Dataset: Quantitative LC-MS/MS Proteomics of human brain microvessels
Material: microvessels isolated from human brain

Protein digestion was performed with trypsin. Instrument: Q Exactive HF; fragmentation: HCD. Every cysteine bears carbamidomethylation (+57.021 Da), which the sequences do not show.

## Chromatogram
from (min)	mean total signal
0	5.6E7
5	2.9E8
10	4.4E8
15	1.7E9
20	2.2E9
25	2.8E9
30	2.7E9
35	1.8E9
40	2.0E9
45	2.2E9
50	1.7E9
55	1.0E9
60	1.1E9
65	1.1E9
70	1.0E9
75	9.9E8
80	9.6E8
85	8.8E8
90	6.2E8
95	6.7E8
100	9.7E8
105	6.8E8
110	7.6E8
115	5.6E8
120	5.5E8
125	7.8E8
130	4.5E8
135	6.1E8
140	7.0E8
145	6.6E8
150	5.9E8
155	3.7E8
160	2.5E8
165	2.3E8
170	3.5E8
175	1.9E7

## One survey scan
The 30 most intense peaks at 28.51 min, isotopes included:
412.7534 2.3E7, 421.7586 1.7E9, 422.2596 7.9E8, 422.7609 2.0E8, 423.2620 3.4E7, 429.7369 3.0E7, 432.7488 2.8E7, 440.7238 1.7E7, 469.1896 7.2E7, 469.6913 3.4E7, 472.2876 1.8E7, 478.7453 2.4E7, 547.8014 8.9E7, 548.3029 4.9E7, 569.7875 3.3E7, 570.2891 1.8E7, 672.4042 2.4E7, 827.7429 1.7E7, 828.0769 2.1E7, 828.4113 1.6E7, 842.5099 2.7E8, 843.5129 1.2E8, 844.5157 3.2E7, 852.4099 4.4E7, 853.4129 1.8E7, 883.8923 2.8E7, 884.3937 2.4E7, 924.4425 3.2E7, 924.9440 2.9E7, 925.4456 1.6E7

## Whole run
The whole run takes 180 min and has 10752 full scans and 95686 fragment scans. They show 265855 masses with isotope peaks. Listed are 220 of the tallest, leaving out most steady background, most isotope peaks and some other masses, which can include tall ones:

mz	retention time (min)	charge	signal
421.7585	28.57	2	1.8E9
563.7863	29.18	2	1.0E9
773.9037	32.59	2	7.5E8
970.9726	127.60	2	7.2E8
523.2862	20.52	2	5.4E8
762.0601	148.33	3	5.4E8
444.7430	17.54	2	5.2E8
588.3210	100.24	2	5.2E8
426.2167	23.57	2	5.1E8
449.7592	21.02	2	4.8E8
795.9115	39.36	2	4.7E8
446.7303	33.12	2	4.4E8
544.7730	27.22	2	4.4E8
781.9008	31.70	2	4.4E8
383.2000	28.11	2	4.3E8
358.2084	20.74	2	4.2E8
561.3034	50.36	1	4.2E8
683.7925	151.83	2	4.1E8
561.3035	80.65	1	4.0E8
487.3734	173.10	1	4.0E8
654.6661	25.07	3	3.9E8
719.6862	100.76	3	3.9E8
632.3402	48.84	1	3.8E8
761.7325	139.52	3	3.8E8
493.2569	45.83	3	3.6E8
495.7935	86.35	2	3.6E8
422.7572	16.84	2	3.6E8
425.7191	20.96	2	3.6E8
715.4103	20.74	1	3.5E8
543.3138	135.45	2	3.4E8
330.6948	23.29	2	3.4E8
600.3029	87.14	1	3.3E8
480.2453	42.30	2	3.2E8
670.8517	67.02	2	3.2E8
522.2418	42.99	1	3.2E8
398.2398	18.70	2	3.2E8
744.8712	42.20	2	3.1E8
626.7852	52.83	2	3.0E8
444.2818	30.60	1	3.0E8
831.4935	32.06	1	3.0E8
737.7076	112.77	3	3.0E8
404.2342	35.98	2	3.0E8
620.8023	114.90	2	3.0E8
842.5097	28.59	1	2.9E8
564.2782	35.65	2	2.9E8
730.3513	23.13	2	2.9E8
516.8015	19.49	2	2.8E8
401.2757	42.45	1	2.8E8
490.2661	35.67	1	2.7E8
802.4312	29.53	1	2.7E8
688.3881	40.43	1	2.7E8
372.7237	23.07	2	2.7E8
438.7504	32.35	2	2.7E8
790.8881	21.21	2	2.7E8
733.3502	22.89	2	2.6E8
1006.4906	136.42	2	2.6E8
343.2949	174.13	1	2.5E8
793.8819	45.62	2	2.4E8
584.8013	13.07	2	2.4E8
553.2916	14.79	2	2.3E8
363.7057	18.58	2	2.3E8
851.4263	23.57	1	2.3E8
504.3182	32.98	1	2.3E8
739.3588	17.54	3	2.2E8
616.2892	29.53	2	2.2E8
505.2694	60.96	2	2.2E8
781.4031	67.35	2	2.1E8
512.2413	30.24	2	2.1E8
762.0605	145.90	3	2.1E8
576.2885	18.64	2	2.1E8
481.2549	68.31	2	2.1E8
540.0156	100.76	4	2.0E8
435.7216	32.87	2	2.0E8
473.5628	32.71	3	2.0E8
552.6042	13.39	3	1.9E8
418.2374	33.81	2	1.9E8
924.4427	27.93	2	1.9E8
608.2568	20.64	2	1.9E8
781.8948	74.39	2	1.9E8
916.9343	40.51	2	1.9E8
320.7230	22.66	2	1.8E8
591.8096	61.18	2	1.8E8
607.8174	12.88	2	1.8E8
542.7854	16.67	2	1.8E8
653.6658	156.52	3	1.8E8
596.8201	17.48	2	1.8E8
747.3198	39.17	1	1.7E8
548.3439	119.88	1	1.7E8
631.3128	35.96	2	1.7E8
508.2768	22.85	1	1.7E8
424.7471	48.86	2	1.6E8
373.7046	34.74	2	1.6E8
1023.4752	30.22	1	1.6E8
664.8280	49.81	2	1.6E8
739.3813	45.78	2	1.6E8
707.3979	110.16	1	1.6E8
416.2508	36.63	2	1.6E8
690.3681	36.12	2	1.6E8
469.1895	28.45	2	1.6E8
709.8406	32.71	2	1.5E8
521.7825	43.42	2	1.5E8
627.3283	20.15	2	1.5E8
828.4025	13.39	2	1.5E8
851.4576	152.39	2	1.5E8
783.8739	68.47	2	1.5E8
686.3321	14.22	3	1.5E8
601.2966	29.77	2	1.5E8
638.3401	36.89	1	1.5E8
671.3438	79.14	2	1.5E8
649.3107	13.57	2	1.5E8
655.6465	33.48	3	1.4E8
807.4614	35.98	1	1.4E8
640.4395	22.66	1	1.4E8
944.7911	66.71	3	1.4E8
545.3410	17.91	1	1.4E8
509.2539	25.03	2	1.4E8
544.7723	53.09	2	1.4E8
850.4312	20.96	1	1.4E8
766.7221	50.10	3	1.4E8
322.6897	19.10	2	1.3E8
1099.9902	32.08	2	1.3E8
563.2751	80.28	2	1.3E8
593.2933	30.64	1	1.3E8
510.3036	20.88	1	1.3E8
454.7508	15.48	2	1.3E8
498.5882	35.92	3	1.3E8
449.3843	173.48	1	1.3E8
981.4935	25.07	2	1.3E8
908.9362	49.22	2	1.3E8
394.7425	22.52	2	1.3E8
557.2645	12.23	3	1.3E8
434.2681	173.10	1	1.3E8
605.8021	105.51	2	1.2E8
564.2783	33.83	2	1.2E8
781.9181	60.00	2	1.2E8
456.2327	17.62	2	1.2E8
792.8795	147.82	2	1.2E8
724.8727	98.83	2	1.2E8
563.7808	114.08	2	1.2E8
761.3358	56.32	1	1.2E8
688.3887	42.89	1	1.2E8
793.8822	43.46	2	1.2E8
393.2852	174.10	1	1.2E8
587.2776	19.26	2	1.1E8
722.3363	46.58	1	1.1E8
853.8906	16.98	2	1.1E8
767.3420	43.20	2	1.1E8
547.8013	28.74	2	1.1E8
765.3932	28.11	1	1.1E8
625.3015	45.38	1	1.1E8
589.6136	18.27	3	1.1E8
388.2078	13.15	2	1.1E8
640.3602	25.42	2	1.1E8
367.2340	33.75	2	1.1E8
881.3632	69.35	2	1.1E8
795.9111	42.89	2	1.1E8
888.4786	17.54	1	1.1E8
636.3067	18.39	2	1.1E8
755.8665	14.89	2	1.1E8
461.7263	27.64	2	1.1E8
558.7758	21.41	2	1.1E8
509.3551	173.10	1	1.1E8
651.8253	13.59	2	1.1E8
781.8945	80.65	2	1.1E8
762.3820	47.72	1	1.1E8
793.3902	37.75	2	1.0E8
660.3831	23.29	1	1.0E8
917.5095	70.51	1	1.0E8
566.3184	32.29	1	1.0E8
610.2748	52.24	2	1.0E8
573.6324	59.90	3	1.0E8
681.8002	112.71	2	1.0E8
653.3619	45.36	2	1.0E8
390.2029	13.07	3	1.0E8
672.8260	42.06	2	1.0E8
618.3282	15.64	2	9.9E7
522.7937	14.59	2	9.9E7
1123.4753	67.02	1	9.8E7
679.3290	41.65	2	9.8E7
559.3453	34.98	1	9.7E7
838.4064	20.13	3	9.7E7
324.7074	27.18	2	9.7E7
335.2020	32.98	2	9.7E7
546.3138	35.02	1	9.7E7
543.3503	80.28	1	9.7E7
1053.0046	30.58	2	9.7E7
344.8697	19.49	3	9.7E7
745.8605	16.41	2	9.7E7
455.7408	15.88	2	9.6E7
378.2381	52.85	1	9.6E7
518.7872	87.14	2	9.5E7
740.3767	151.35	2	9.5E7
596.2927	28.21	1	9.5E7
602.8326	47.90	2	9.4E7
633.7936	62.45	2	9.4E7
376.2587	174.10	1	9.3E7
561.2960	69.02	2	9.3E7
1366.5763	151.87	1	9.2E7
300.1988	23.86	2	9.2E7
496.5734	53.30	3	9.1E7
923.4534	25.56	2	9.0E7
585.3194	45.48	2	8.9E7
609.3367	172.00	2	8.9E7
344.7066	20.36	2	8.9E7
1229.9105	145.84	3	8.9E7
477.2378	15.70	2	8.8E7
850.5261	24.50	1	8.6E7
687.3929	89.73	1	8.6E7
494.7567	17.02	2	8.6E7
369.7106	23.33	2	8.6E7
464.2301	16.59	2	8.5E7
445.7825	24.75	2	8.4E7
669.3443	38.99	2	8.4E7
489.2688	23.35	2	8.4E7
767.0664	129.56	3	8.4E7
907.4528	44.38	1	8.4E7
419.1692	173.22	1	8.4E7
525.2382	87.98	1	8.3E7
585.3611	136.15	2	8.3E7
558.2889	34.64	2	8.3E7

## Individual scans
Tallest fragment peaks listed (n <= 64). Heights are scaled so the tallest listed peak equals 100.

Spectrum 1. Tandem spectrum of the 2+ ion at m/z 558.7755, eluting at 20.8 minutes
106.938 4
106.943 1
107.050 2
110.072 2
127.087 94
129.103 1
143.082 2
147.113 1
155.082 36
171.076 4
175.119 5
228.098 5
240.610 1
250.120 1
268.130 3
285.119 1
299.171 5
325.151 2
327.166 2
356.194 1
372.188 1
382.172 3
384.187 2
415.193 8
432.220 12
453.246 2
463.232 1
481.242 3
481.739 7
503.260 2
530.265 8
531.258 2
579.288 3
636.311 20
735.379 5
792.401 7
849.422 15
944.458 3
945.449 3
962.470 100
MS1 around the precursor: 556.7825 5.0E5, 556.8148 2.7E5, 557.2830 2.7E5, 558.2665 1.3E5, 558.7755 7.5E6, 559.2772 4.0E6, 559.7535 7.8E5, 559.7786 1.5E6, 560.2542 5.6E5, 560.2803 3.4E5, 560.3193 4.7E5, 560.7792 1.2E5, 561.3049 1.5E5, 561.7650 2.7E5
Possible sequences:
- GPP[Oxidation]GGVGFP[Oxidation]GSR	0.75
- something unlisted	0.25
Fragment assignments: [(175.119, "y1+"), (432.220, "y4+"), (579.288, "y5+"), (636.311, "y6+"), (735.379, "y7+"), (792.401, "y8+"), (849.422, "y9+"), (962.470, "y10+"), (481.739, "y10++"), (530.265, "y11++"), (155.082, "b2+"), (268.130, "b3+"), (325.151, "b4+"), (382.172, "b5+"), (481.242, "b6+"), (415.193, "y4-NH3+"), (944.458, "y10-H2O+"), (945.449, "y10-NH3+"), (250.120, "b3-H2O+"), (463.232, "b6-H2O+"), (127.087, "a2+"), (453.246, "a6+"), (143.082, "internal P[Oxidation]G-CO"), (171.076, "internal P[Oxidation]G"), (228.098, "internal P[Oxidation]GG"), (327.166, "internal P[Oxidation]GGV"), (384.187, "internal P[Oxidation]GGVG"), (531.258, "internal P[Oxidation]GGVGF")]

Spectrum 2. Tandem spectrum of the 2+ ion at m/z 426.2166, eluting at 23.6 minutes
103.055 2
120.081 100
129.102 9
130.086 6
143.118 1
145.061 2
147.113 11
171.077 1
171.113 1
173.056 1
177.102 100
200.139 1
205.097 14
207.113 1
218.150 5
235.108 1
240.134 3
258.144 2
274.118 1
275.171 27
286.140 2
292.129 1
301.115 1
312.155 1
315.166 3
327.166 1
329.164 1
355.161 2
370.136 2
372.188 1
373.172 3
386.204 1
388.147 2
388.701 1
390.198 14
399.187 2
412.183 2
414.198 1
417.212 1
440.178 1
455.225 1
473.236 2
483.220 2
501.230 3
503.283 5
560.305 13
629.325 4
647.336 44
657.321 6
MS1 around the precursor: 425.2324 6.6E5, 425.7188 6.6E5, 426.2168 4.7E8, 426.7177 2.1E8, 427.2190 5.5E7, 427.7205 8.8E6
Possible sequences:
- GFSGLDGAK	0.99
Fragment assignments: [(147.113, "y1+"), (218.150, "y2+"), (275.171, "y3+"), (390.198, "y4+"), (503.283, "y5+"), (560.305, "y6+"), (647.336, "y7+"), (205.097, "b2+"), (292.129, "b3+"), (129.102, "y1-H2O+"), (130.086, "y1-NH3+"), (200.139, "y2-H2O+"), (258.144, "y3-NH3+"), (372.188, "y4-H2O+"), (373.172, "y4-NH3+"), (629.325, "y7-H2O+"), (315.166, "y7-H2O++"), (388.701, "y8-H2O++"), (274.118, "b3-H2O+"), (177.102, "a2+"), (417.212, "p-H2O++"), (143.118, "internal GL-CO"), (145.061, "internal SG"), (171.113, "internal GL"), (173.056, "internal DG"), (207.113, "internal FS-CO"), (235.108, "internal FS"), (286.140, "internal GLD"), (120.081, "imm F")]

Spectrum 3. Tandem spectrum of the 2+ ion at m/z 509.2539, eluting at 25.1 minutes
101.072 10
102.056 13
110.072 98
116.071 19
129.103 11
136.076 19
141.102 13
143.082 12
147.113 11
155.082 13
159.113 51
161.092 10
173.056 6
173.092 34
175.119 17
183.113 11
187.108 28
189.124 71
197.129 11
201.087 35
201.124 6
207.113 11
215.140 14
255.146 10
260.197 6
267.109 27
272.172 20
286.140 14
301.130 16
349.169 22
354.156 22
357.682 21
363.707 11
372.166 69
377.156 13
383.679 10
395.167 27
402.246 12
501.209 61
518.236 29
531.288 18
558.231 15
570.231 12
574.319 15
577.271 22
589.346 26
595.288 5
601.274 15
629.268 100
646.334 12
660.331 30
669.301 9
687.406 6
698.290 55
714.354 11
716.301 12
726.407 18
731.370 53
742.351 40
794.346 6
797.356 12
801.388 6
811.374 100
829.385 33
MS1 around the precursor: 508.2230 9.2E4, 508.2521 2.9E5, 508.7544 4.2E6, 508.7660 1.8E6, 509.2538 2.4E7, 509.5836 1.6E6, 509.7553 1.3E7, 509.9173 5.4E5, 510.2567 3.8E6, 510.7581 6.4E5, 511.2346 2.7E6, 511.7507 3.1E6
Possible sequences:
- AYHEQLSVA	0.98
Fragment assignments: [(189.124, "y2+"), (372.166, "b3+"), (501.209, "b4+"), (629.268, "b5+"), (742.351, "b6+"), (829.385, "b7+"), (354.156, "b3-H2O+"), (811.374, "b7-H2O+"), (207.113, "a2+"), (601.274, "a5+"), (714.354, "a6+"), (801.388, "a7+"), (159.113, "internal SV-CO"), (183.113, "internal LS-H2O"), (187.108, "internal SV"), (201.124, "internal LS"), (267.109, "internal HE"), (301.130, "internal YH"), (377.156, "internal HEQ-H2O"), (395.167, "internal HEQ"), (558.231, "internal YHEQ"), (101.072, "imm Q"), (102.056, "imm E"), (110.072, "imm H"), (136.076, "imm Y")]

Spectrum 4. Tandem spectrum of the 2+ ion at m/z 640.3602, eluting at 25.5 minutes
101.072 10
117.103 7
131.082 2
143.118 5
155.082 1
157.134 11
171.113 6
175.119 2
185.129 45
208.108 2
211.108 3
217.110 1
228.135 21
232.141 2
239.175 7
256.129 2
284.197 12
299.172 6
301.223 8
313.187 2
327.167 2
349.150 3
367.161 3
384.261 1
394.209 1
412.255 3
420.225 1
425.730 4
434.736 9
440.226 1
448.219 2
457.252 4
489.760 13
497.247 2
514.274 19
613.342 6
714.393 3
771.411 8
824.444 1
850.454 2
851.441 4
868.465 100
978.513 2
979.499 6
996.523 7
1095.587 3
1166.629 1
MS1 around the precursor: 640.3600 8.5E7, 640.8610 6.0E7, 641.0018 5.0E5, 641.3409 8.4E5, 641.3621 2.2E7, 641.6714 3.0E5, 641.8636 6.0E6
Possible sequences:
- IAVQPGTVGPQGR	0.99
Fragment assignments: [(175.119, "y1+"), (232.141, "y2+"), (457.252, "y4+"), (514.274, "y5+"), (613.342, "y6+"), (714.393, "y7+"), (771.411, "y8+"), (868.465, "y9+"), (434.736, "y9++"), (996.523, "y10+"), (1095.587, "y11+"), (1166.629, "y12+"), (185.129, "b2+"), (284.197, "b3+"), (412.255, "b4+"), (440.226, "y4-NH3+"), (497.247, "y5-NH3+"), (850.454, "y9-H2O+"), (851.441, "y9-NH3+"), (425.730, "y9-H2O++"), (978.513, "y10-H2O+"), (979.499, "y10-NH3+"), (489.760, "y10-H2O++"), (157.134, "a2+"), (384.261, "a4+"), (143.118, "internal AV-CO"), (155.082, "internal PG"), (171.113, "internal AV"), (228.135, "internal VQ"), (256.129, "internal PGT"), (299.172, "internal AVQ"), (101.072, "imm Q")]

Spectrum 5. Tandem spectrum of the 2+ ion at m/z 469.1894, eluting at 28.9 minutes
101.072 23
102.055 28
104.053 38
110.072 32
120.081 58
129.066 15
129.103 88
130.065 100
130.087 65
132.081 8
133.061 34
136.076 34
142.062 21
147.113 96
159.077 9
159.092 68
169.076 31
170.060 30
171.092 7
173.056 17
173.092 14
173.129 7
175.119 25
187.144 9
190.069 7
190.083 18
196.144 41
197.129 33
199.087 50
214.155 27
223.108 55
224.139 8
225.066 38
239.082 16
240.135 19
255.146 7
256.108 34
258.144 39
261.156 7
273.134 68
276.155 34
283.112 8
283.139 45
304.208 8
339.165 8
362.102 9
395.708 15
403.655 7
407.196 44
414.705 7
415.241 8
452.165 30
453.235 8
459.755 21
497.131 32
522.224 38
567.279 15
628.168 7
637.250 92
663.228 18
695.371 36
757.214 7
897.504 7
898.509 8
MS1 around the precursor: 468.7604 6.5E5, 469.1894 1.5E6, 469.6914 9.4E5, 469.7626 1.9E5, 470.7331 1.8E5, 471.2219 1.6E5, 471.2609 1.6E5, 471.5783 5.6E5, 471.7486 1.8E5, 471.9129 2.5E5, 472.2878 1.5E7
Possible sequences:
- NWDDMEK	0.99
Fragment assignments: [(147.113, "y1+"), (276.155, "y2+"), (407.196, "y3+"), (522.224, "y4+"), (637.250, "y5+"), (129.103, "y1-H2O+"), (130.087, "y1-NH3+"), (258.144, "y2-H2O+"), (403.655, "y6-NH3++"), (273.134, "a2+"), (362.102, "internal DDM"), (102.055, "imm E"), (104.053, "imm M"), (159.092, "imm W")]

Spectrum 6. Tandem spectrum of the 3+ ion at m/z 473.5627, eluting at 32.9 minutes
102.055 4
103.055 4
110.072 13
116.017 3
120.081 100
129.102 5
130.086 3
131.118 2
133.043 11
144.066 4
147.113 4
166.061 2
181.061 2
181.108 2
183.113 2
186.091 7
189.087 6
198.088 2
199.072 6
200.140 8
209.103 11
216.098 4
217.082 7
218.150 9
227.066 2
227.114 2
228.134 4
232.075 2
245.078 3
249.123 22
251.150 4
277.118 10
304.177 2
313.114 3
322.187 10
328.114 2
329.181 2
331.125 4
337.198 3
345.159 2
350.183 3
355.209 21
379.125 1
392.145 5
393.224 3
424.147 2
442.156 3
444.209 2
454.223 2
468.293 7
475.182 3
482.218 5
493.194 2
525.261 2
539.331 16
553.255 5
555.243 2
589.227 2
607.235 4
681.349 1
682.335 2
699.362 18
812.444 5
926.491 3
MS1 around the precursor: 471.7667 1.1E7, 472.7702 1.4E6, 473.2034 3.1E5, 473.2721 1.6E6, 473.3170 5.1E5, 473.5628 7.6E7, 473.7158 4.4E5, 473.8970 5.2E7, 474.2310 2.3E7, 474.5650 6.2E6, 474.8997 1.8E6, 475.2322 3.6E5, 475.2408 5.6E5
Possible sequences:
- FEDTNLCAIHAK	0.99
Fragment assignments: [(147.113, "y1+"), (218.150, "y2+"), (355.209, "y3+"), (468.293, "y4+"), (539.331, "y5+"), (699.362, "y6+"), (350.183, "y6++"), (812.444, "y7+"), (926.491, "y8+"), (277.118, "b2+"), (392.145, "b3+"), (493.194, "b4+"), (607.235, "b5+"), (129.102, "y1-H2O+"), (130.086, "y1-NH3+"), (200.140, "y2-H2O+"), (337.198, "y3-H2O+"), (682.335, "y6-NH3+"), (475.182, "b4-H2O+"), (589.227, "b5-H2O+"), (249.123, "a2+"), (181.108, "internal HA-CO"), (189.087, "internal DT-CO"), (198.088, "internal TN-H2O"), (199.072, "internal DT-H2O"), (209.103, "internal HA"), (216.098, "internal TN"), (217.082, "internal DT"), (227.066, "internal ED-H2O"), (228.134, "internal NL"), (232.075, "internal CA"), (245.078, "internal ED"), (251.150, "internal IH"), (313.114, "internal DTN-H2O"), (322.187, "internal AIH"), (329.181, "internal TNL"), (331.125, "internal DTN"), (345.159, "internal LCA"), (393.224, "internal AIHA"), (444.209, "internal DTNL"), (482.218, "internal CAIH"), (102.055, "imm E"), (110.072, "imm H"), (120.081, "imm F"), (133.043, "imm C(cam)")]

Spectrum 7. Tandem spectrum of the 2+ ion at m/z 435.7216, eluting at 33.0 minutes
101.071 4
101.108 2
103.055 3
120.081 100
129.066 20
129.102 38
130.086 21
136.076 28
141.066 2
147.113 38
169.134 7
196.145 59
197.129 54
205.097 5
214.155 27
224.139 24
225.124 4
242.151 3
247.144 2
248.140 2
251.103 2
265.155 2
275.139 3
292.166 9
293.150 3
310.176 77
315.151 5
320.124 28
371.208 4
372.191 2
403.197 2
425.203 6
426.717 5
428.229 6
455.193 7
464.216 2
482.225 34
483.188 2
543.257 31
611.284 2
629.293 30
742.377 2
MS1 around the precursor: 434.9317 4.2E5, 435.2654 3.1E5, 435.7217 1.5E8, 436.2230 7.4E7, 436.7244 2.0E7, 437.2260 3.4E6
Possible sequences:
- QIFGDYK	0.99
Fragment assignments: [(147.113, "y1+"), (310.176, "y2+"), (425.203, "y3+"), (482.225, "y4+"), (629.293, "y5+"), (315.151, "y5++"), (742.377, "y6+"), (242.151, "b2+"), (129.102, "y1-H2O+"), (130.086, "y1-NH3+"), (292.166, "y2-H2O+"), (293.150, "y2-NH3+"), (464.216, "y4-H2O+"), (611.284, "y5-H2O+"), (224.139, "b2-H2O+"), (225.124, "b2-NH3+"), (371.208, "b3-H2O+"), (372.191, "b3-NH3+"), (428.229, "b4-H2O+"), (543.257, "b5-H2O+"), (101.071, "a1+"), (214.155, "a2+"), (426.717, "p-H2O++"), (205.097, "internal FG"), (320.124, "internal FGD"), (483.188, "internal FGDY"), (101.108, "imm K"), (120.081, "imm F"), (136.076, "imm Y")]

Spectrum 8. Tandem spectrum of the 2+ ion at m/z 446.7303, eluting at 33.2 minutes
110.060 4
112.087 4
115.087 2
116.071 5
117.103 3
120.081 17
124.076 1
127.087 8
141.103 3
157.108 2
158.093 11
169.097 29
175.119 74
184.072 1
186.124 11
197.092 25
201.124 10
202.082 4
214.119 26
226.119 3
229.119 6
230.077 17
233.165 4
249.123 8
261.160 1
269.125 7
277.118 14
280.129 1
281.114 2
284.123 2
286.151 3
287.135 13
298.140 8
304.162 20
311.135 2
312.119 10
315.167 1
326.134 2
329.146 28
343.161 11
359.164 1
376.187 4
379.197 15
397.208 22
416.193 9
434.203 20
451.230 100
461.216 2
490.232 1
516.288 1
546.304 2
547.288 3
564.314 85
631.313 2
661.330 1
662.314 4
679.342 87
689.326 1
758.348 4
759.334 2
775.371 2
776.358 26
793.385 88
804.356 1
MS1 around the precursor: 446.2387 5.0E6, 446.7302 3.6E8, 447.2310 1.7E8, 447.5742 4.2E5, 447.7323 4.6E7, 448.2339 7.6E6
Possible sequences:
- VNDIFER	0.99
Fragment assignments: [(175.119, "y1+"), (304.162, "y2+"), (451.230, "y3+"), (564.314, "y4+"), (679.342, "y5+"), (793.385, "y6+"), (214.119, "b2+"), (329.146, "b3+"), (157.108, "y1-H2O+"), (158.093, "y1-NH3+"), (286.151, "y2-H2O+"), (287.135, "y2-NH3+"), (434.203, "y3-NH3+"), (546.304, "y4-H2O+"), (547.288, "y4-NH3+"), (661.330, "y5-H2O+"), (662.314, "y5-NH3+"), (775.371, "y6-H2O+"), (776.358, "y6-NH3+"), (197.092, "b2-NH3+"), (311.135, "b3-H2O+"), (312.119, "b3-NH3+"), (186.124, "a2+"), (201.124, "internal DI-CO"), (202.082, "internal ND-CO"), (229.119, "internal DI"), (230.077, "internal ND"), (233.165, "internal IF-CO"), (249.123, "internal FE-CO"), (261.160, "internal IF"), (277.118, "internal FE"), (343.161, "internal NDI"), (376.187, "internal DIF"), (490.232, "internal NDIF"), (112.087, "imm R-NH3"), (120.081, "imm F")]

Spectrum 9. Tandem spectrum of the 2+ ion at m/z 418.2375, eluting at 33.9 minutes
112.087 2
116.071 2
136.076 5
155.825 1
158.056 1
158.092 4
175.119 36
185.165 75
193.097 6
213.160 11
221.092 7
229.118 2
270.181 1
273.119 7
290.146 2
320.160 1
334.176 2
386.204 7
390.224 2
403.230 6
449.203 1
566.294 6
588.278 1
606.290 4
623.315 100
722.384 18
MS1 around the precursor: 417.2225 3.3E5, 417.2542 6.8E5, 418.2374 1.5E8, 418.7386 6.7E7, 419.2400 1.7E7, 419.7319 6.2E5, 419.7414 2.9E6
Possible sequences:
- LVGYLDR	0.99
Fragment assignments: [(175.119, "y1+"), (290.146, "y2+"), (403.230, "y3+"), (566.294, "y4+"), (623.315, "y5+"), (722.384, "y6+"), (213.160, "b2+"), (270.181, "b3+"), (158.092, "y1-NH3+"), (273.119, "y2-NH3+"), (386.204, "y3-NH3+"), (606.290, "y5-NH3+"), (185.165, "a2+"), (193.097, "internal GY-CO"), (221.092, "internal GY"), (229.118, "internal LD"), (320.160, "internal VGY"), (334.176, "internal GYL"), (449.203, "internal GYLD"), (112.087, "imm R-NH3"), (136.076, "imm Y")]

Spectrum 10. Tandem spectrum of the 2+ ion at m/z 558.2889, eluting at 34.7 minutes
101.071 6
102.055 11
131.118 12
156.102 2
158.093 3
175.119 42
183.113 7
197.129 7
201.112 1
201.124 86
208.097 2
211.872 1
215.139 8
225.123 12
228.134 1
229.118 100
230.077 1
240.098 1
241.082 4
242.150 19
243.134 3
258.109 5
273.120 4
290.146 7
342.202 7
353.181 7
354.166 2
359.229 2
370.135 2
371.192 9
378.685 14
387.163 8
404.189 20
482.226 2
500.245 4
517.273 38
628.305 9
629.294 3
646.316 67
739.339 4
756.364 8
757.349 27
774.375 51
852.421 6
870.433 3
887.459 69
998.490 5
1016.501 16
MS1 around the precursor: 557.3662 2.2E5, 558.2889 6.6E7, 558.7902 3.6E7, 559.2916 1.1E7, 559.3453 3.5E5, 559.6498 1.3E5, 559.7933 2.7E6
Possible sequences:
- VELQELNDR	0.99
Fragment assignments: [(175.119, "y1+"), (290.146, "y2+"), (404.189, "y3+"), (517.273, "y4+"), (646.316, "y5+"), (774.375, "y6+"), (887.459, "y7+"), (1016.501, "y8+"), (229.118, "b2+"), (342.202, "b3+"), (158.093, "y1-NH3+"), (273.120, "y2-NH3+"), (387.163, "y3-NH3+"), (500.245, "y4-NH3+"), (628.305, "y5-H2O+"), (629.294, "y5-NH3+"), (756.364, "y6-H2O+"), (757.349, "y6-NH3+"), (378.685, "y6-H2O++"), (870.433, "y7-NH3+"), (998.490, "y8-H2O+"), (201.124, "a2+"), (215.139, "internal EL-CO"), (225.123, "internal EL-H2O"), (228.134, "internal LN"), (230.077, "internal ND"), (240.098, "internal QE-H2O"), (242.150, "internal LQ"), (243.134, "internal EL"), (258.109, "internal QE"), (353.181, "internal ELQ-H2O"), (371.192, "internal ELQ"), (101.071, "imm Q"), (102.055, "imm E")]

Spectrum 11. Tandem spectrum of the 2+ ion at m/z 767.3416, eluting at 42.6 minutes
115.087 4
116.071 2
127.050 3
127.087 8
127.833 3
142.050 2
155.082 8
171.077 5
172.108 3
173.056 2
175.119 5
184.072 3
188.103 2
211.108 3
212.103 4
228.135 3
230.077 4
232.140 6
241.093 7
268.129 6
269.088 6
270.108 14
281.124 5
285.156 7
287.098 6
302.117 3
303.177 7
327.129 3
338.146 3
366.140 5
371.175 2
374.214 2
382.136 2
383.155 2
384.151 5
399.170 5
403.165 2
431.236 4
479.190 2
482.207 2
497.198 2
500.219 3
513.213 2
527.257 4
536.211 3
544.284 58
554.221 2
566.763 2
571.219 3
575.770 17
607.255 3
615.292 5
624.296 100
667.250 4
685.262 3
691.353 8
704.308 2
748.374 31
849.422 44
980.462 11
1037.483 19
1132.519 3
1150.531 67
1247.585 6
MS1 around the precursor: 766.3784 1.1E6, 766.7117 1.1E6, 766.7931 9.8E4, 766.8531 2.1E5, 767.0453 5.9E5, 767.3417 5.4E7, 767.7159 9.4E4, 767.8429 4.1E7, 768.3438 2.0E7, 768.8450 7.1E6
Possible sequences:
- GDGGPP[Oxidation]GMTGFP[Oxidation]GAAGR	0.90
Fragment assignments: [(175.119, "y1+"), (232.140, "y2+"), (303.177, "y3+"), (374.214, "y4+"), (431.236, "y5+"), (544.284, "y6+"), (691.353, "y7+"), (748.374, "y8+"), (849.422, "y9+"), (980.462, "y10+"), (1037.483, "y11+"), (1150.531, "y12+"), (575.770, "y12++"), (1247.585, "y13+"), (624.296, "y13++"), (173.056, "b2+"), (230.077, "b3+"), (287.098, "b4+"), (384.151, "b5+"), (497.198, "b6+"), (554.221, "b7+"), (685.262, "b8+"), (527.257, "y6-NH3+"), (1132.519, "y12-H2O+"), (566.763, "y12-H2O++"), (615.292, "y13-H2O++"), (269.088, "b4-H2O+"), (366.140, "b5-H2O+"), (479.190, "b6-H2O+"), (536.211, "b7-H2O+"), (667.250, "b8-H2O+"), (127.087, "internal GP-CO"), (155.082, "internal GP"), (171.077, "internal P[Oxidation]G"), (211.108, "internal PP[Oxidation]"), (212.103, "internal GGP"), (268.129, "internal GPP[Oxidation]"), (302.117, "internal P[Oxidation]GM"), (327.129, "internal DGGP"), (399.170, "internal PP[Oxidation]GM"), (403.165, "internal P[Oxidation]GMT"), (500.219, "internal PP[Oxidation]GMT"), (607.255, "internal P[Oxidation]GMTGF")]

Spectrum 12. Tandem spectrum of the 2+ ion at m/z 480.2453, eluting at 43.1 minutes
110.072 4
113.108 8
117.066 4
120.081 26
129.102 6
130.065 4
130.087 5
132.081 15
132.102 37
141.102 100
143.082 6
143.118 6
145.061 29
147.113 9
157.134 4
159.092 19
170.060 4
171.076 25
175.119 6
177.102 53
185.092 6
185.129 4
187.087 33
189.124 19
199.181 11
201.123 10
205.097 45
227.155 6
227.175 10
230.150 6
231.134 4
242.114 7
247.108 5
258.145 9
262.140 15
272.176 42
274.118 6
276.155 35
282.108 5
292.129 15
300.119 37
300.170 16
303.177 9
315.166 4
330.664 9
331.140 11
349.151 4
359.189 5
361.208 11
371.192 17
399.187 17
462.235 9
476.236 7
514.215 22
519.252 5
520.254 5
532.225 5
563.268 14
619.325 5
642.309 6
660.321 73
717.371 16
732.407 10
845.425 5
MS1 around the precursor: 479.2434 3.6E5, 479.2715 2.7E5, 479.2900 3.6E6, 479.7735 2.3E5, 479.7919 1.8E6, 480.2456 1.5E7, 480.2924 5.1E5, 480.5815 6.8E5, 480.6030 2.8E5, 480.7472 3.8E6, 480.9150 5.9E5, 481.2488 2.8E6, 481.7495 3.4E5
Possible sequences:
- LWPSDVDK	0.99
Fragment assignments: [(147.113, "y1+"), (262.140, "y2+"), (361.208, "y3+"), (476.236, "y4+"), (563.268, "y5+"), (660.321, "y6+"), (330.664, "y6++"), (300.170, "b2+"), (129.102, "y1-H2O+"), (130.087, "y1-NH3+"), (642.309, "y6-H2O+"), (272.176, "a2+"), (282.108, "internal PSD-H2O"), (300.119, "internal PSD"), (399.187, "internal PSDV"), (514.215, "internal PSDVD"), (159.092, "imm W")]

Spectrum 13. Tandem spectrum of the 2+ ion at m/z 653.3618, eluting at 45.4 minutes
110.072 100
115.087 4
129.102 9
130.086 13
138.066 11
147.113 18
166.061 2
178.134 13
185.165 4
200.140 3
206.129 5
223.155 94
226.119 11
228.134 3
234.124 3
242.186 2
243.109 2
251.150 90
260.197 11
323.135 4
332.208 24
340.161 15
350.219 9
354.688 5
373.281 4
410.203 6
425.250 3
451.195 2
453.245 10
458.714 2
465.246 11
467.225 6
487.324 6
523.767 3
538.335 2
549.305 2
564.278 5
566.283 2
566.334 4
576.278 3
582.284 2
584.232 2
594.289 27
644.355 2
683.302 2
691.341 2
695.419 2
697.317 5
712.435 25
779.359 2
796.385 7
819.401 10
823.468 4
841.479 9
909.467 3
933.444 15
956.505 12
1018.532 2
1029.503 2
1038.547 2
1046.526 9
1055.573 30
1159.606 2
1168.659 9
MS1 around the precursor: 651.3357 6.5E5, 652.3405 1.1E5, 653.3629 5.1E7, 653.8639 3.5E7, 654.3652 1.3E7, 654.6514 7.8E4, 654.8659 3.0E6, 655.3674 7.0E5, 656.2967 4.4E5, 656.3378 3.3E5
Possible sequences:
- HLVDEPQNLIK	0.99
Fragment assignments: [(147.113, "y1+"), (260.197, "y2+"), (373.281, "y3+"), (487.324, "y4+"), (712.435, "y6+"), (841.479, "y7+"), (956.505, "y8+"), (1055.573, "y9+"), (1168.659, "y10+"), (251.150, "b2+"), (350.219, "b3+"), (465.246, "b4+"), (594.289, "b5+"), (691.341, "b6+"), (819.401, "b7+"), (410.203, "b7++"), (933.444, "b8+"), (467.225, "b8++"), (1046.526, "b9+"), (523.767, "b9++"), (1159.606, "b10+"), (129.102, "y1-H2O+"), (130.086, "y1-NH3+"), (242.186, "y2-H2O+"), (823.468, "y7-H2O+"), (1038.547, "y9-NH3+"), (332.208, "b3-H2O+"), (576.278, "b5-H2O+"), (458.714, "b8-NH3++"), (1029.503, "b9-NH3+"), (223.155, "a2+"), (1018.532, "a9+"), (644.355, "p-H2O++"), (200.140, "internal NL-CO"), (226.119, "internal PQ"), (228.134, "internal NL"), (243.109, "internal QN"), (340.161, "internal PQN"), (453.245, "internal PQNL"), (566.334, "internal PQNLI"), (110.072, "imm H")]

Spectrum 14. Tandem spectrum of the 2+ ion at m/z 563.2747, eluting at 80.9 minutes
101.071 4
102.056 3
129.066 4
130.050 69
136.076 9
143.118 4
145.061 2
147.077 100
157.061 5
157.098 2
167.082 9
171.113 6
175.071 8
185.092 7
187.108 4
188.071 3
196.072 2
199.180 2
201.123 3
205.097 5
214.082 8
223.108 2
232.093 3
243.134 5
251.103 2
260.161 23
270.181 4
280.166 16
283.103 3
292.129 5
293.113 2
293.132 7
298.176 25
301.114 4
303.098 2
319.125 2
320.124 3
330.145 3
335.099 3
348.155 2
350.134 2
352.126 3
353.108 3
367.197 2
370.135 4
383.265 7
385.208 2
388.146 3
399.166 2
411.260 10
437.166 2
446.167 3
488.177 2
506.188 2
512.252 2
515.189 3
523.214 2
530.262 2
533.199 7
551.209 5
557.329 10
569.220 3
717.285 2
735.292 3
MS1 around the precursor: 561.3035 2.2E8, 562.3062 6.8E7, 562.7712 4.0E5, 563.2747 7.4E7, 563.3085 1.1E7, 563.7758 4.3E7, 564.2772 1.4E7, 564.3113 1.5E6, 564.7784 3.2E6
Possible sequences:
- SSGSSYPSLLQ	0.99
Fragment assignments: [(147.077, "y1+"), (260.161, "y2+"), (557.329, "y5+"), (175.071, "b2+"), (232.093, "b3+"), (319.125, "b4+"), (569.220, "b6+"), (129.066, "y1-H2O+"), (130.050, "y1-NH3+"), (243.134, "y2-NH3+"), (157.061, "b2-H2O+"), (214.082, "b3-H2O+"), (301.114, "b4-H2O+"), (388.146, "b5-H2O+"), (551.209, "b6-H2O+"), (735.292, "b8-H2O+"), (145.061, "internal SG"), (157.098, "internal PS-CO"), (167.082, "internal PS-H2O"), (185.092, "internal PS"), (201.123, "internal SL"), (223.108, "internal SY-CO"), (251.103, "internal SY"), (280.166, "internal PSL-H2O"), (298.176, "internal PSL"), (330.145, "internal SYP-H2O"), (348.155, "internal SYP"), (411.260, "internal PSLL"), (101.071, "imm Q"), (136.076, "imm Y")]

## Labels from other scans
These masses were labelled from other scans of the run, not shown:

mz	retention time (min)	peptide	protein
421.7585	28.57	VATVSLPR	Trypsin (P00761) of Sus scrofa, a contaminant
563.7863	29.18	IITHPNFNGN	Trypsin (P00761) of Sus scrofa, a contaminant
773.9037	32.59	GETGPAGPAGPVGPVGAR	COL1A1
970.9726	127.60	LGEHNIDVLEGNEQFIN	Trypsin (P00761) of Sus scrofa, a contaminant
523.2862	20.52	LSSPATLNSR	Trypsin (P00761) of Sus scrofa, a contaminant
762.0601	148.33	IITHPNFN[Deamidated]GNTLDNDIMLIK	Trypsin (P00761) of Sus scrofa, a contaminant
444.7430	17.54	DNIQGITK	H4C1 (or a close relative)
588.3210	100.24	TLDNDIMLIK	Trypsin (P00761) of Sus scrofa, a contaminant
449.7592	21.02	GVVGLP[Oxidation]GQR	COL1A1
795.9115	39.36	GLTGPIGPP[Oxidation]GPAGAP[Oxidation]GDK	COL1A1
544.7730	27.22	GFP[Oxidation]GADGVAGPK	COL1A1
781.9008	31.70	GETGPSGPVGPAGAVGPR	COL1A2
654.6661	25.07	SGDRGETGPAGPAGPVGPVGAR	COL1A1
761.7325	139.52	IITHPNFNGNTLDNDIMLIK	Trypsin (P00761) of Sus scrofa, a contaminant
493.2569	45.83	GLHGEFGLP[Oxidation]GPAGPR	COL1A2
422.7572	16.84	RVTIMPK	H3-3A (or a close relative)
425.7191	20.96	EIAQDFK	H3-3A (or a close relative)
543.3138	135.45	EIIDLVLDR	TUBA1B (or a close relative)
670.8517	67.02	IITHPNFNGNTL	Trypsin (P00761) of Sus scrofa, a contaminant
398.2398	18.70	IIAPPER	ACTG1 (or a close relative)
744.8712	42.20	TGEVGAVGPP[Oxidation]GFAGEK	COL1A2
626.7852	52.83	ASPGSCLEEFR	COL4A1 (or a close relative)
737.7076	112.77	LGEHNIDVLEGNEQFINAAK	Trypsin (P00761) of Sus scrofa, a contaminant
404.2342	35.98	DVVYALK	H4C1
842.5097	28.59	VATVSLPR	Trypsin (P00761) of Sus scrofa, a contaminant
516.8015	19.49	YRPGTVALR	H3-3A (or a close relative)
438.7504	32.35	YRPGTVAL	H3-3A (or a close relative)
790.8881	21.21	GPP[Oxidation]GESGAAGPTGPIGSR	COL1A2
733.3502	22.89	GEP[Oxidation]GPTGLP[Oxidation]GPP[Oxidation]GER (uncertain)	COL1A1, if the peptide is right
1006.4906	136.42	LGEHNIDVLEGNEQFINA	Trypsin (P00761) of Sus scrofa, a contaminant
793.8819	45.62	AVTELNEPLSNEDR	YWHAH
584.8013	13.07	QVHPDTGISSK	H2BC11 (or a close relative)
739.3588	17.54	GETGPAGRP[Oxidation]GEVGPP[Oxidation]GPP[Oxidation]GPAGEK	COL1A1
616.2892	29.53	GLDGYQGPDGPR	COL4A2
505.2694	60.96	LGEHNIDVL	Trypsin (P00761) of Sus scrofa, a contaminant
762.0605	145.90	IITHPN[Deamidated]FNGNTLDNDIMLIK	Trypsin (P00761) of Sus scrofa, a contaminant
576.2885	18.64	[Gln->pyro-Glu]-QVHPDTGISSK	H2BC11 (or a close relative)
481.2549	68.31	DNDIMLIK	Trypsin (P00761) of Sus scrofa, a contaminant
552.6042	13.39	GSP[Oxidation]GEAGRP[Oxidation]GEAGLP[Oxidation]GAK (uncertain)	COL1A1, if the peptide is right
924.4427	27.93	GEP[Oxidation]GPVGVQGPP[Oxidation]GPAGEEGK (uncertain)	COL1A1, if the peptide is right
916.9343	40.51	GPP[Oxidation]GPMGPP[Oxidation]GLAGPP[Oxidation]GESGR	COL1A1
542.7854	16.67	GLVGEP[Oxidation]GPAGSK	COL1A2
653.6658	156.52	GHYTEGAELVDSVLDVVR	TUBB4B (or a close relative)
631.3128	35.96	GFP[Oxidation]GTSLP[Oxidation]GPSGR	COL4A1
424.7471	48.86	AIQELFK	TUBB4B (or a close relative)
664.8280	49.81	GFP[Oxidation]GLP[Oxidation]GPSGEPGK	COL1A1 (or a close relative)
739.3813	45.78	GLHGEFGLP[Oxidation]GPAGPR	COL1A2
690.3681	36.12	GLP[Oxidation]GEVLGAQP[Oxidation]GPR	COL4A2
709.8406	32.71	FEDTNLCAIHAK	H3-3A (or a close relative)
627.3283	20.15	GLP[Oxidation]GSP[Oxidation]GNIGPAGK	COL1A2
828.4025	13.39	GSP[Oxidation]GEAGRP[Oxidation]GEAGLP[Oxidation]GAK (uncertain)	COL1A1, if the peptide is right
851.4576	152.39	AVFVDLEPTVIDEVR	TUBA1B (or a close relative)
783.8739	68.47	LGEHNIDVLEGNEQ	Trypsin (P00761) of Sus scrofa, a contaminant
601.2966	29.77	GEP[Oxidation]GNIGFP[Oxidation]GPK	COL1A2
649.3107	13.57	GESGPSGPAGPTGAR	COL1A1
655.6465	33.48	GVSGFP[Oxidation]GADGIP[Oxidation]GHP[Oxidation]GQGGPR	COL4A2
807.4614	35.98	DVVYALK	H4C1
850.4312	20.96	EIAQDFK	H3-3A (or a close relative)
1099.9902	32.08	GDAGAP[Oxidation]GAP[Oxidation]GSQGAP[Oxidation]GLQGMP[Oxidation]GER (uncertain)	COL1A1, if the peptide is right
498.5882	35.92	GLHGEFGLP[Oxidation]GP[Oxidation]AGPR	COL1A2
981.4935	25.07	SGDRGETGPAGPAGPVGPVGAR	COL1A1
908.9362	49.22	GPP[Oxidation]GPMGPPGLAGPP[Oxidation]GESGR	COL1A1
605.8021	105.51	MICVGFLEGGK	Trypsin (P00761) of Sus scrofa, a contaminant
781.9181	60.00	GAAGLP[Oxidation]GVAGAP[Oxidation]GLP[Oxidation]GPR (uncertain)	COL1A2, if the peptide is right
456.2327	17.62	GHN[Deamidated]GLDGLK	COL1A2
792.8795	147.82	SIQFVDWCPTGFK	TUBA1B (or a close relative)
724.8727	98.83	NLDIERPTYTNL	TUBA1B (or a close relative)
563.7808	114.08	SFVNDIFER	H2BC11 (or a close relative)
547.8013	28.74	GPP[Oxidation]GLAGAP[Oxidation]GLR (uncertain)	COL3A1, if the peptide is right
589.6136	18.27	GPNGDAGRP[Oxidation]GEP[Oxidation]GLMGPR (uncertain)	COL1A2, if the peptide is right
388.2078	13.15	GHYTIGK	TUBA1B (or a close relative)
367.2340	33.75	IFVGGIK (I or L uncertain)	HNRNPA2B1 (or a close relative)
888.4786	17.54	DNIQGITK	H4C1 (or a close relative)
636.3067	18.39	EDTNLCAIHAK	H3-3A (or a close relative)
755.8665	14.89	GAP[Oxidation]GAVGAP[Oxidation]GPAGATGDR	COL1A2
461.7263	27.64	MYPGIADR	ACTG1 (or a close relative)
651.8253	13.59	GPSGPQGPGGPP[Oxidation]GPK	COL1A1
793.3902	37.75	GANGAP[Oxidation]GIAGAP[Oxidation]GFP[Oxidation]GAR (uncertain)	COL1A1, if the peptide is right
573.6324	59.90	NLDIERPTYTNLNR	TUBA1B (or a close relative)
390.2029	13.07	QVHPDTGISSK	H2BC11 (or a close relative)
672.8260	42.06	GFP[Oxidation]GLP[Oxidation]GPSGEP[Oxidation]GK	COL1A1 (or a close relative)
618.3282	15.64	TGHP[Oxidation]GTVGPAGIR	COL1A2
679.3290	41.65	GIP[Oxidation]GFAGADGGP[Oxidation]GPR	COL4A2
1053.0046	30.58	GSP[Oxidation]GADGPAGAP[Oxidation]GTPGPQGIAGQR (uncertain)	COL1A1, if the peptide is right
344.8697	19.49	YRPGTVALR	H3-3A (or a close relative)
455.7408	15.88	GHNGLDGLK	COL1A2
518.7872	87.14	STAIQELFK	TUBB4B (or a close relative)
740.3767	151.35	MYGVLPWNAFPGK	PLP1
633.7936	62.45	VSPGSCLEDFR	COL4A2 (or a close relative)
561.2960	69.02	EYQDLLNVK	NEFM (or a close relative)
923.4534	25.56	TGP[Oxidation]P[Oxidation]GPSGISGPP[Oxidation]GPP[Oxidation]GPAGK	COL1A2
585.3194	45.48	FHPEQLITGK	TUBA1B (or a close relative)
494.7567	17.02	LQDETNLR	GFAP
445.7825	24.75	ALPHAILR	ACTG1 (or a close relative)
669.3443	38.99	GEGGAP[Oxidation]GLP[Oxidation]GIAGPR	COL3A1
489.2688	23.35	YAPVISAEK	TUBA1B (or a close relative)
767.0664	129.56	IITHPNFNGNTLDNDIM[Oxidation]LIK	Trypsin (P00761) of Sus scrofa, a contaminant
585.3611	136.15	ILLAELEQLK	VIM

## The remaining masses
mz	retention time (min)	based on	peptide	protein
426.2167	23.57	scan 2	GFSGLDGAK	COL1A1
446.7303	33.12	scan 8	VNDIFER	H2BC11 (or a close relative)
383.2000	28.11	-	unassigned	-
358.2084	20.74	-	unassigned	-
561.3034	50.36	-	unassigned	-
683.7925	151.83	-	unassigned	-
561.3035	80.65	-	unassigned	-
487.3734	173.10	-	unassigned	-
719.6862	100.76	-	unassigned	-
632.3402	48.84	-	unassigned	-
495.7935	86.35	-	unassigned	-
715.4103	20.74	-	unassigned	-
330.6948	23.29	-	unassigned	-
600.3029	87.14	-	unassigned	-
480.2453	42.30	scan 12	LWPSDVDK	CNP
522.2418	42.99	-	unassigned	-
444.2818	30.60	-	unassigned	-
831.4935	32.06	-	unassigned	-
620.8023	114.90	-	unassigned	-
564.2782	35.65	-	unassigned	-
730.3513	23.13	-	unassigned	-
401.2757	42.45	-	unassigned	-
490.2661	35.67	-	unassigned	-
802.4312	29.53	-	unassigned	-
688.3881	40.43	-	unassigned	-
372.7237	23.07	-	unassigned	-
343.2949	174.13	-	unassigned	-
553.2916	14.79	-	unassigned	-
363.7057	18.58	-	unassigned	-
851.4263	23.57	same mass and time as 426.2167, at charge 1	GFSGLDGAK	COL1A1
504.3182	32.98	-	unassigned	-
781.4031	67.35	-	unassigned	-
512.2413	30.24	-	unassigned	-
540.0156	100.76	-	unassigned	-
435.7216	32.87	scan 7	QIFGDYK	PLP1
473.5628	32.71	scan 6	FEDTNLCAIHAK	H3-3A (or a close relative)
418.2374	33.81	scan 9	LVGYLDR	PSAP
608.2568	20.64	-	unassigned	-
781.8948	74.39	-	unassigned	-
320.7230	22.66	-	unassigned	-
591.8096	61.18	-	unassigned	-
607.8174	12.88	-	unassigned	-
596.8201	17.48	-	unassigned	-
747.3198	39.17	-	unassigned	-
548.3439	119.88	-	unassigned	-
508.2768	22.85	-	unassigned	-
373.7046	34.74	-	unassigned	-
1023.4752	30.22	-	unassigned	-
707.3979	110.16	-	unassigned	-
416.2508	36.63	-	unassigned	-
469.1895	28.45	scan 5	NWDDMEK	ACTG1 (or a close relative)
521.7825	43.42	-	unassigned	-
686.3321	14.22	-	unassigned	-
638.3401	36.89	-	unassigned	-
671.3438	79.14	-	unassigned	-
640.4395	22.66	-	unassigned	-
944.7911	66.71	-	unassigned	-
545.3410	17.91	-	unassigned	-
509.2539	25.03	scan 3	AYHEQLSVA	TUBA1B (or a close relative)
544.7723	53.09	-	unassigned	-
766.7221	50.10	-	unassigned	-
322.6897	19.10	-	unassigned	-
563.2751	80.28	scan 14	SSGSSYPSLLQ	Trypsin (P00761) of Sus scrofa, a contaminant
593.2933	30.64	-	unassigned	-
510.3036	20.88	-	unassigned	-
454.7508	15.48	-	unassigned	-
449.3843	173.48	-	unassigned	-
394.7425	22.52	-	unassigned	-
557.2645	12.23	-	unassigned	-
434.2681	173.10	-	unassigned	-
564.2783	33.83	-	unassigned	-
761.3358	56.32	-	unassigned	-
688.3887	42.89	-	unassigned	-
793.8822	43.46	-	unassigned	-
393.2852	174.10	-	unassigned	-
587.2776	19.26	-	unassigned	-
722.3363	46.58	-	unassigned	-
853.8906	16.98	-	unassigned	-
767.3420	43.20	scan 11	GDGGPP[Oxidation]GMTGFP[Oxidation]GAAGR	COL1A2
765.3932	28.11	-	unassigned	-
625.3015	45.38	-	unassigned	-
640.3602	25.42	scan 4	IAVQPGTVGPQGR	COL4A2
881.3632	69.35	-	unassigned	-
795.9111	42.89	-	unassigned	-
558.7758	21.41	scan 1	GPP[Oxidation]GGVGFP[Oxidation]GSR (uncertain)	COL4A1, if the peptide is right
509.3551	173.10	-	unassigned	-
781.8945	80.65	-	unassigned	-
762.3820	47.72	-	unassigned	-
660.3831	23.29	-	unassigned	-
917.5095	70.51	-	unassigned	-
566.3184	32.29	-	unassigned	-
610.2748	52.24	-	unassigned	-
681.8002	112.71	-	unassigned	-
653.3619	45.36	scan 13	HLVDEPQNLIK	ALB of Bos taurus, a contaminant
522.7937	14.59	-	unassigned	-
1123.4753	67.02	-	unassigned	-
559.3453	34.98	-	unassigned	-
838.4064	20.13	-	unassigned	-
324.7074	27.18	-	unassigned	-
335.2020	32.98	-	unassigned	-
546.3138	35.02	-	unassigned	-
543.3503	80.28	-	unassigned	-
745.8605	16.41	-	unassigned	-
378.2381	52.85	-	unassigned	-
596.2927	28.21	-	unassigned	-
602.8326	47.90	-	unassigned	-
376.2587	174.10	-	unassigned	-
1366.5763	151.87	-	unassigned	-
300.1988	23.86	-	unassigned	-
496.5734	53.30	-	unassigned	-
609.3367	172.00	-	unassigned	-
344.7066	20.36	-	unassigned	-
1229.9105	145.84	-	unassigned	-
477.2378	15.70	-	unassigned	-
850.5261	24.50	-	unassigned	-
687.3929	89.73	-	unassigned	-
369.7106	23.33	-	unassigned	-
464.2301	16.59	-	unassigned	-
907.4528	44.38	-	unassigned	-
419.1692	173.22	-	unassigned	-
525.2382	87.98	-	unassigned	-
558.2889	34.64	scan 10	VELQELNDR	VIM (or a close relative)

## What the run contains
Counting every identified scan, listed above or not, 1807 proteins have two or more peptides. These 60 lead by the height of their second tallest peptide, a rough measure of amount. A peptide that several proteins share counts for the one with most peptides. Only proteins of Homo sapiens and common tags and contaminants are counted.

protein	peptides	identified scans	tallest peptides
Trypsin (P00761, Sus scrofa), a common contaminant	51	515	1.8E9 1.0E9 7.2E8
Histone H2A type 1-B/E (H2AC4, P04908) (or a close relative)	15	92	9.4E8 5.9E8 4.9E7
Histone H4 (H4C1, P62805)	20	127	6.7E8 5.2E8 3.0E8
Collagen alpha-1(I) chain (COL1A1, P02452)	61	572	7.5E8 5.1E8 4.8E8
Collagen alpha-2(I) chain (COL1A2, P08123)	71	436	6.6E8 4.4E8 3.6E8
Histone H2B type 1-J (H2BC11, P06899) (or a close relative)	14	86	6.6E8 4.4E8 2.4E8
Histone H3.3 (H3-3A, P84243)	19	81	8.8E8 3.6E8 3.6E8
Collagen alpha-1(IV) chain (COL4A1, P02462)	41	177	3.0E8 1.7E8 1.1E8
Tubulin beta-4B chain (TUBB4B, P68371)	102	342	1.8E8 1.6E8 1.0E8
Collagen alpha-2(IV) chain (COL4A2, P08572)	51	308	2.2E8 1.6E8 1.4E8
Actin, cytoplasmic 2 (ACTG1, P63261) (or a close relative)	49	156	3.2E8 1.6E8 1.2E8
Tubulin alpha-1B chain (TUBA1B, P68363) (or a close relative)	90	316	3.4E8 1.5E8 1.4E8
Myelin proteolipid protein (PLP1, P60201)	16	43	2.0E8 9.5E7 3.1E7
Ubiquitin-ribosomal protein eL40 fusion protein (UBA52, P62987) (or a close relative)	7	27	1.1E8 8.7E7 4.6E7
Collagen alpha-1(III) chain (COL3A1, P02461)	36	205	1.1E8 8.4E7 5.1E7
Vimentin (VIM, P08670)	39	100	8.3E7 8.3E7 8.1E7
Heterogeneous nuclear ribonucleoproteins A2/B1 (HNRNPA2B1, P22626)	22	48	1.1E8 8.2E7 4.8E7
Myelin basic protein (MBP, P02686)	17	70	1.7E8 7.4E7 6.6E7
Keratin, type I cytoskeletal 10 (KRT10, P13645), a common contaminant	47	82	7.4E7 7.2E7 3.8E7
Caveolin-1 (CAV1, Q03135)	12	22	8.2E7 7.0E7 3.2E7
Albumin (ALB, P02769, Bos taurus), a common contaminant	67	167	1.0E8 6.9E7 6.3E7
Tubulointerstitial nephritis antigen-like (TINAGL1, Q9GZM7)	63	202	6.7E7 6.7E7 5.8E7
Keratin, type II cytoskeletal 1 (KRT1, P04264), a common contaminant	51	93	9.3E7 6.6E7 5.7E7
Glial fibrillary acidic protein (GFAP, P14136)	34	69	8.6E7 6.1E7 6.0E7
Histone H3-7 (H3-7, Q5TEC6)	2	8	1.5E8 5.9E7
Neurofilament light polypeptide (NEFL, P07196)	27	57	6.5E7 5.8E7 3.5E7
Laminin subunit beta-2 (LAMB2, P55268)	130	291	7.4E7 5.7E7 4.9E7
Laminin subunit gamma-1 (LAMC1, P11047)	92	230	6.2E7 5.2E7 5.2E7
Elongation factor 1-alpha 1 (EEF1A1, P68104) (or a close relative)	31	68	6.9E7 5.1E7 4.9E7
Basement membrane-specific heparan sulfate proteoglycan core protein (HSPG2, P98160)	278	618	5.3E7 5.0E7 4.5E7
Creatine kinase B-type (CKB, P12277)	31	78	5.5E7 5.0E7 4.7E7
Heterogeneous nuclear ribonucleoprotein U (HNRNPU, Q00839)	44	66	5.9E7 4.9E7 1.9E7
Prosaposin (PSAP, P07602)	19	43	1.9E8 4.7E7 4.2E7
Tubulin beta-4A chain (TUBB4A, P04350)	15	29	5.7E7 4.7E7 3.9E7
Neurofilament medium polypeptide (NEFM, P07197)	44	86	9.3E7 4.6E7 3.1E7
Annexin A2 (ANXA2, P07355)	19	59	4.5E7 4.3E7 2.9E7
Nidogen-2 (NID2, Q14112)	57	107	4.8E7 4.1E7 2.4E7
2',3'-cyclic-nucleotide 3'-phosphodiesterase (CNP, P09543)	38	91	3.2E8 4.0E7 3.7E7
Tubulin beta chain (TUBB, P07437)	12	31	4.9E7 3.7E7 1.5E7
Nidogen-1 (NID1, P14543)	63	124	3.9E7 3.6E7 2.4E7
Synapsin-1 (SYN1, P17600)	39	95	4.5E7 3.6E7 3.1E7
Hemoglobin subunit beta (HBB, P68871)	9	23	5.1E7 3.5E7 8.0E6
Collagen alpha-3(VI) chain (COL6A3, P12111)	126	246	5.3E7 3.4E7 3.1E7
ADP/ATP translocase 2 (SLC25A5, P05141)	18	32	6.2E7 3.4E7 3.0E7
Sodium/potassium-transporting ATPase subunit alpha-2 (ATP1A2, P50993)	50	104	4.3E7 3.3E7 2.4E7
14-3-3 protein epsilon (YWHAE, P62258)	20	35	4.0E7 3.3E7 2.0E7
Alpha-crystallin B chain (CRYAB, P02511)	23	55	3.4E7 3.2E7 1.8E7
Laminin subunit alpha-2 (LAMA2, P24043)	144	290	3.2E7 3.1E7 3.0E7
Myosin-9 (MYH9, P35579)	114	208	7.8E7 3.1E7 2.5E7
Excitatory amino acid transporter 2 (SLC1A2, P43004)	18	43	3.1E7 3.1E7 1.1E7
Calmodulin-1 (CALM1, P0DP23)	4	9	3.4E7 3.1E7 4.8E6
Protein-glutamine gamma-glutamyltransferase 2 (TGM2, P21980)	56	122	3.7E7 3.0E7 2.3E7
Solute carrier family 2, facilitated glucose transporter member 1 (SLC2A1, P11166)	21	51	3.2E7 2.9E7 2.4E7
Prelamin-A/C (LMNA, P02545)	41	89	3.6E7 2.8E7 2.4E7
Collagen alpha-1(VI) chain (COL6A1, P12109)	49	107	2.7E7 2.7E7 2.6E7
Caveolae-associated protein 1 (CAVIN1, Q6NZI2)	20	69	2.7E7 2.7E7 2.6E7
Tubulin alpha-4A chain (TUBA4A, P68366)	10	21	5.6E7 2.7E7 6.0E6
Collagen alpha-1(XVIII) chain (COL18A1, P39060)	35	86	3.1E7 2.6E7 1.9E7
Histone H1.4 (H1-4, P10412)	3	18	2.6E8 2.6E7 2.6E6
Dihydropyrimidinase-related protein 2 (DPYSL2, Q16555)	32	71	2.8E7 2.5E7 2.2E7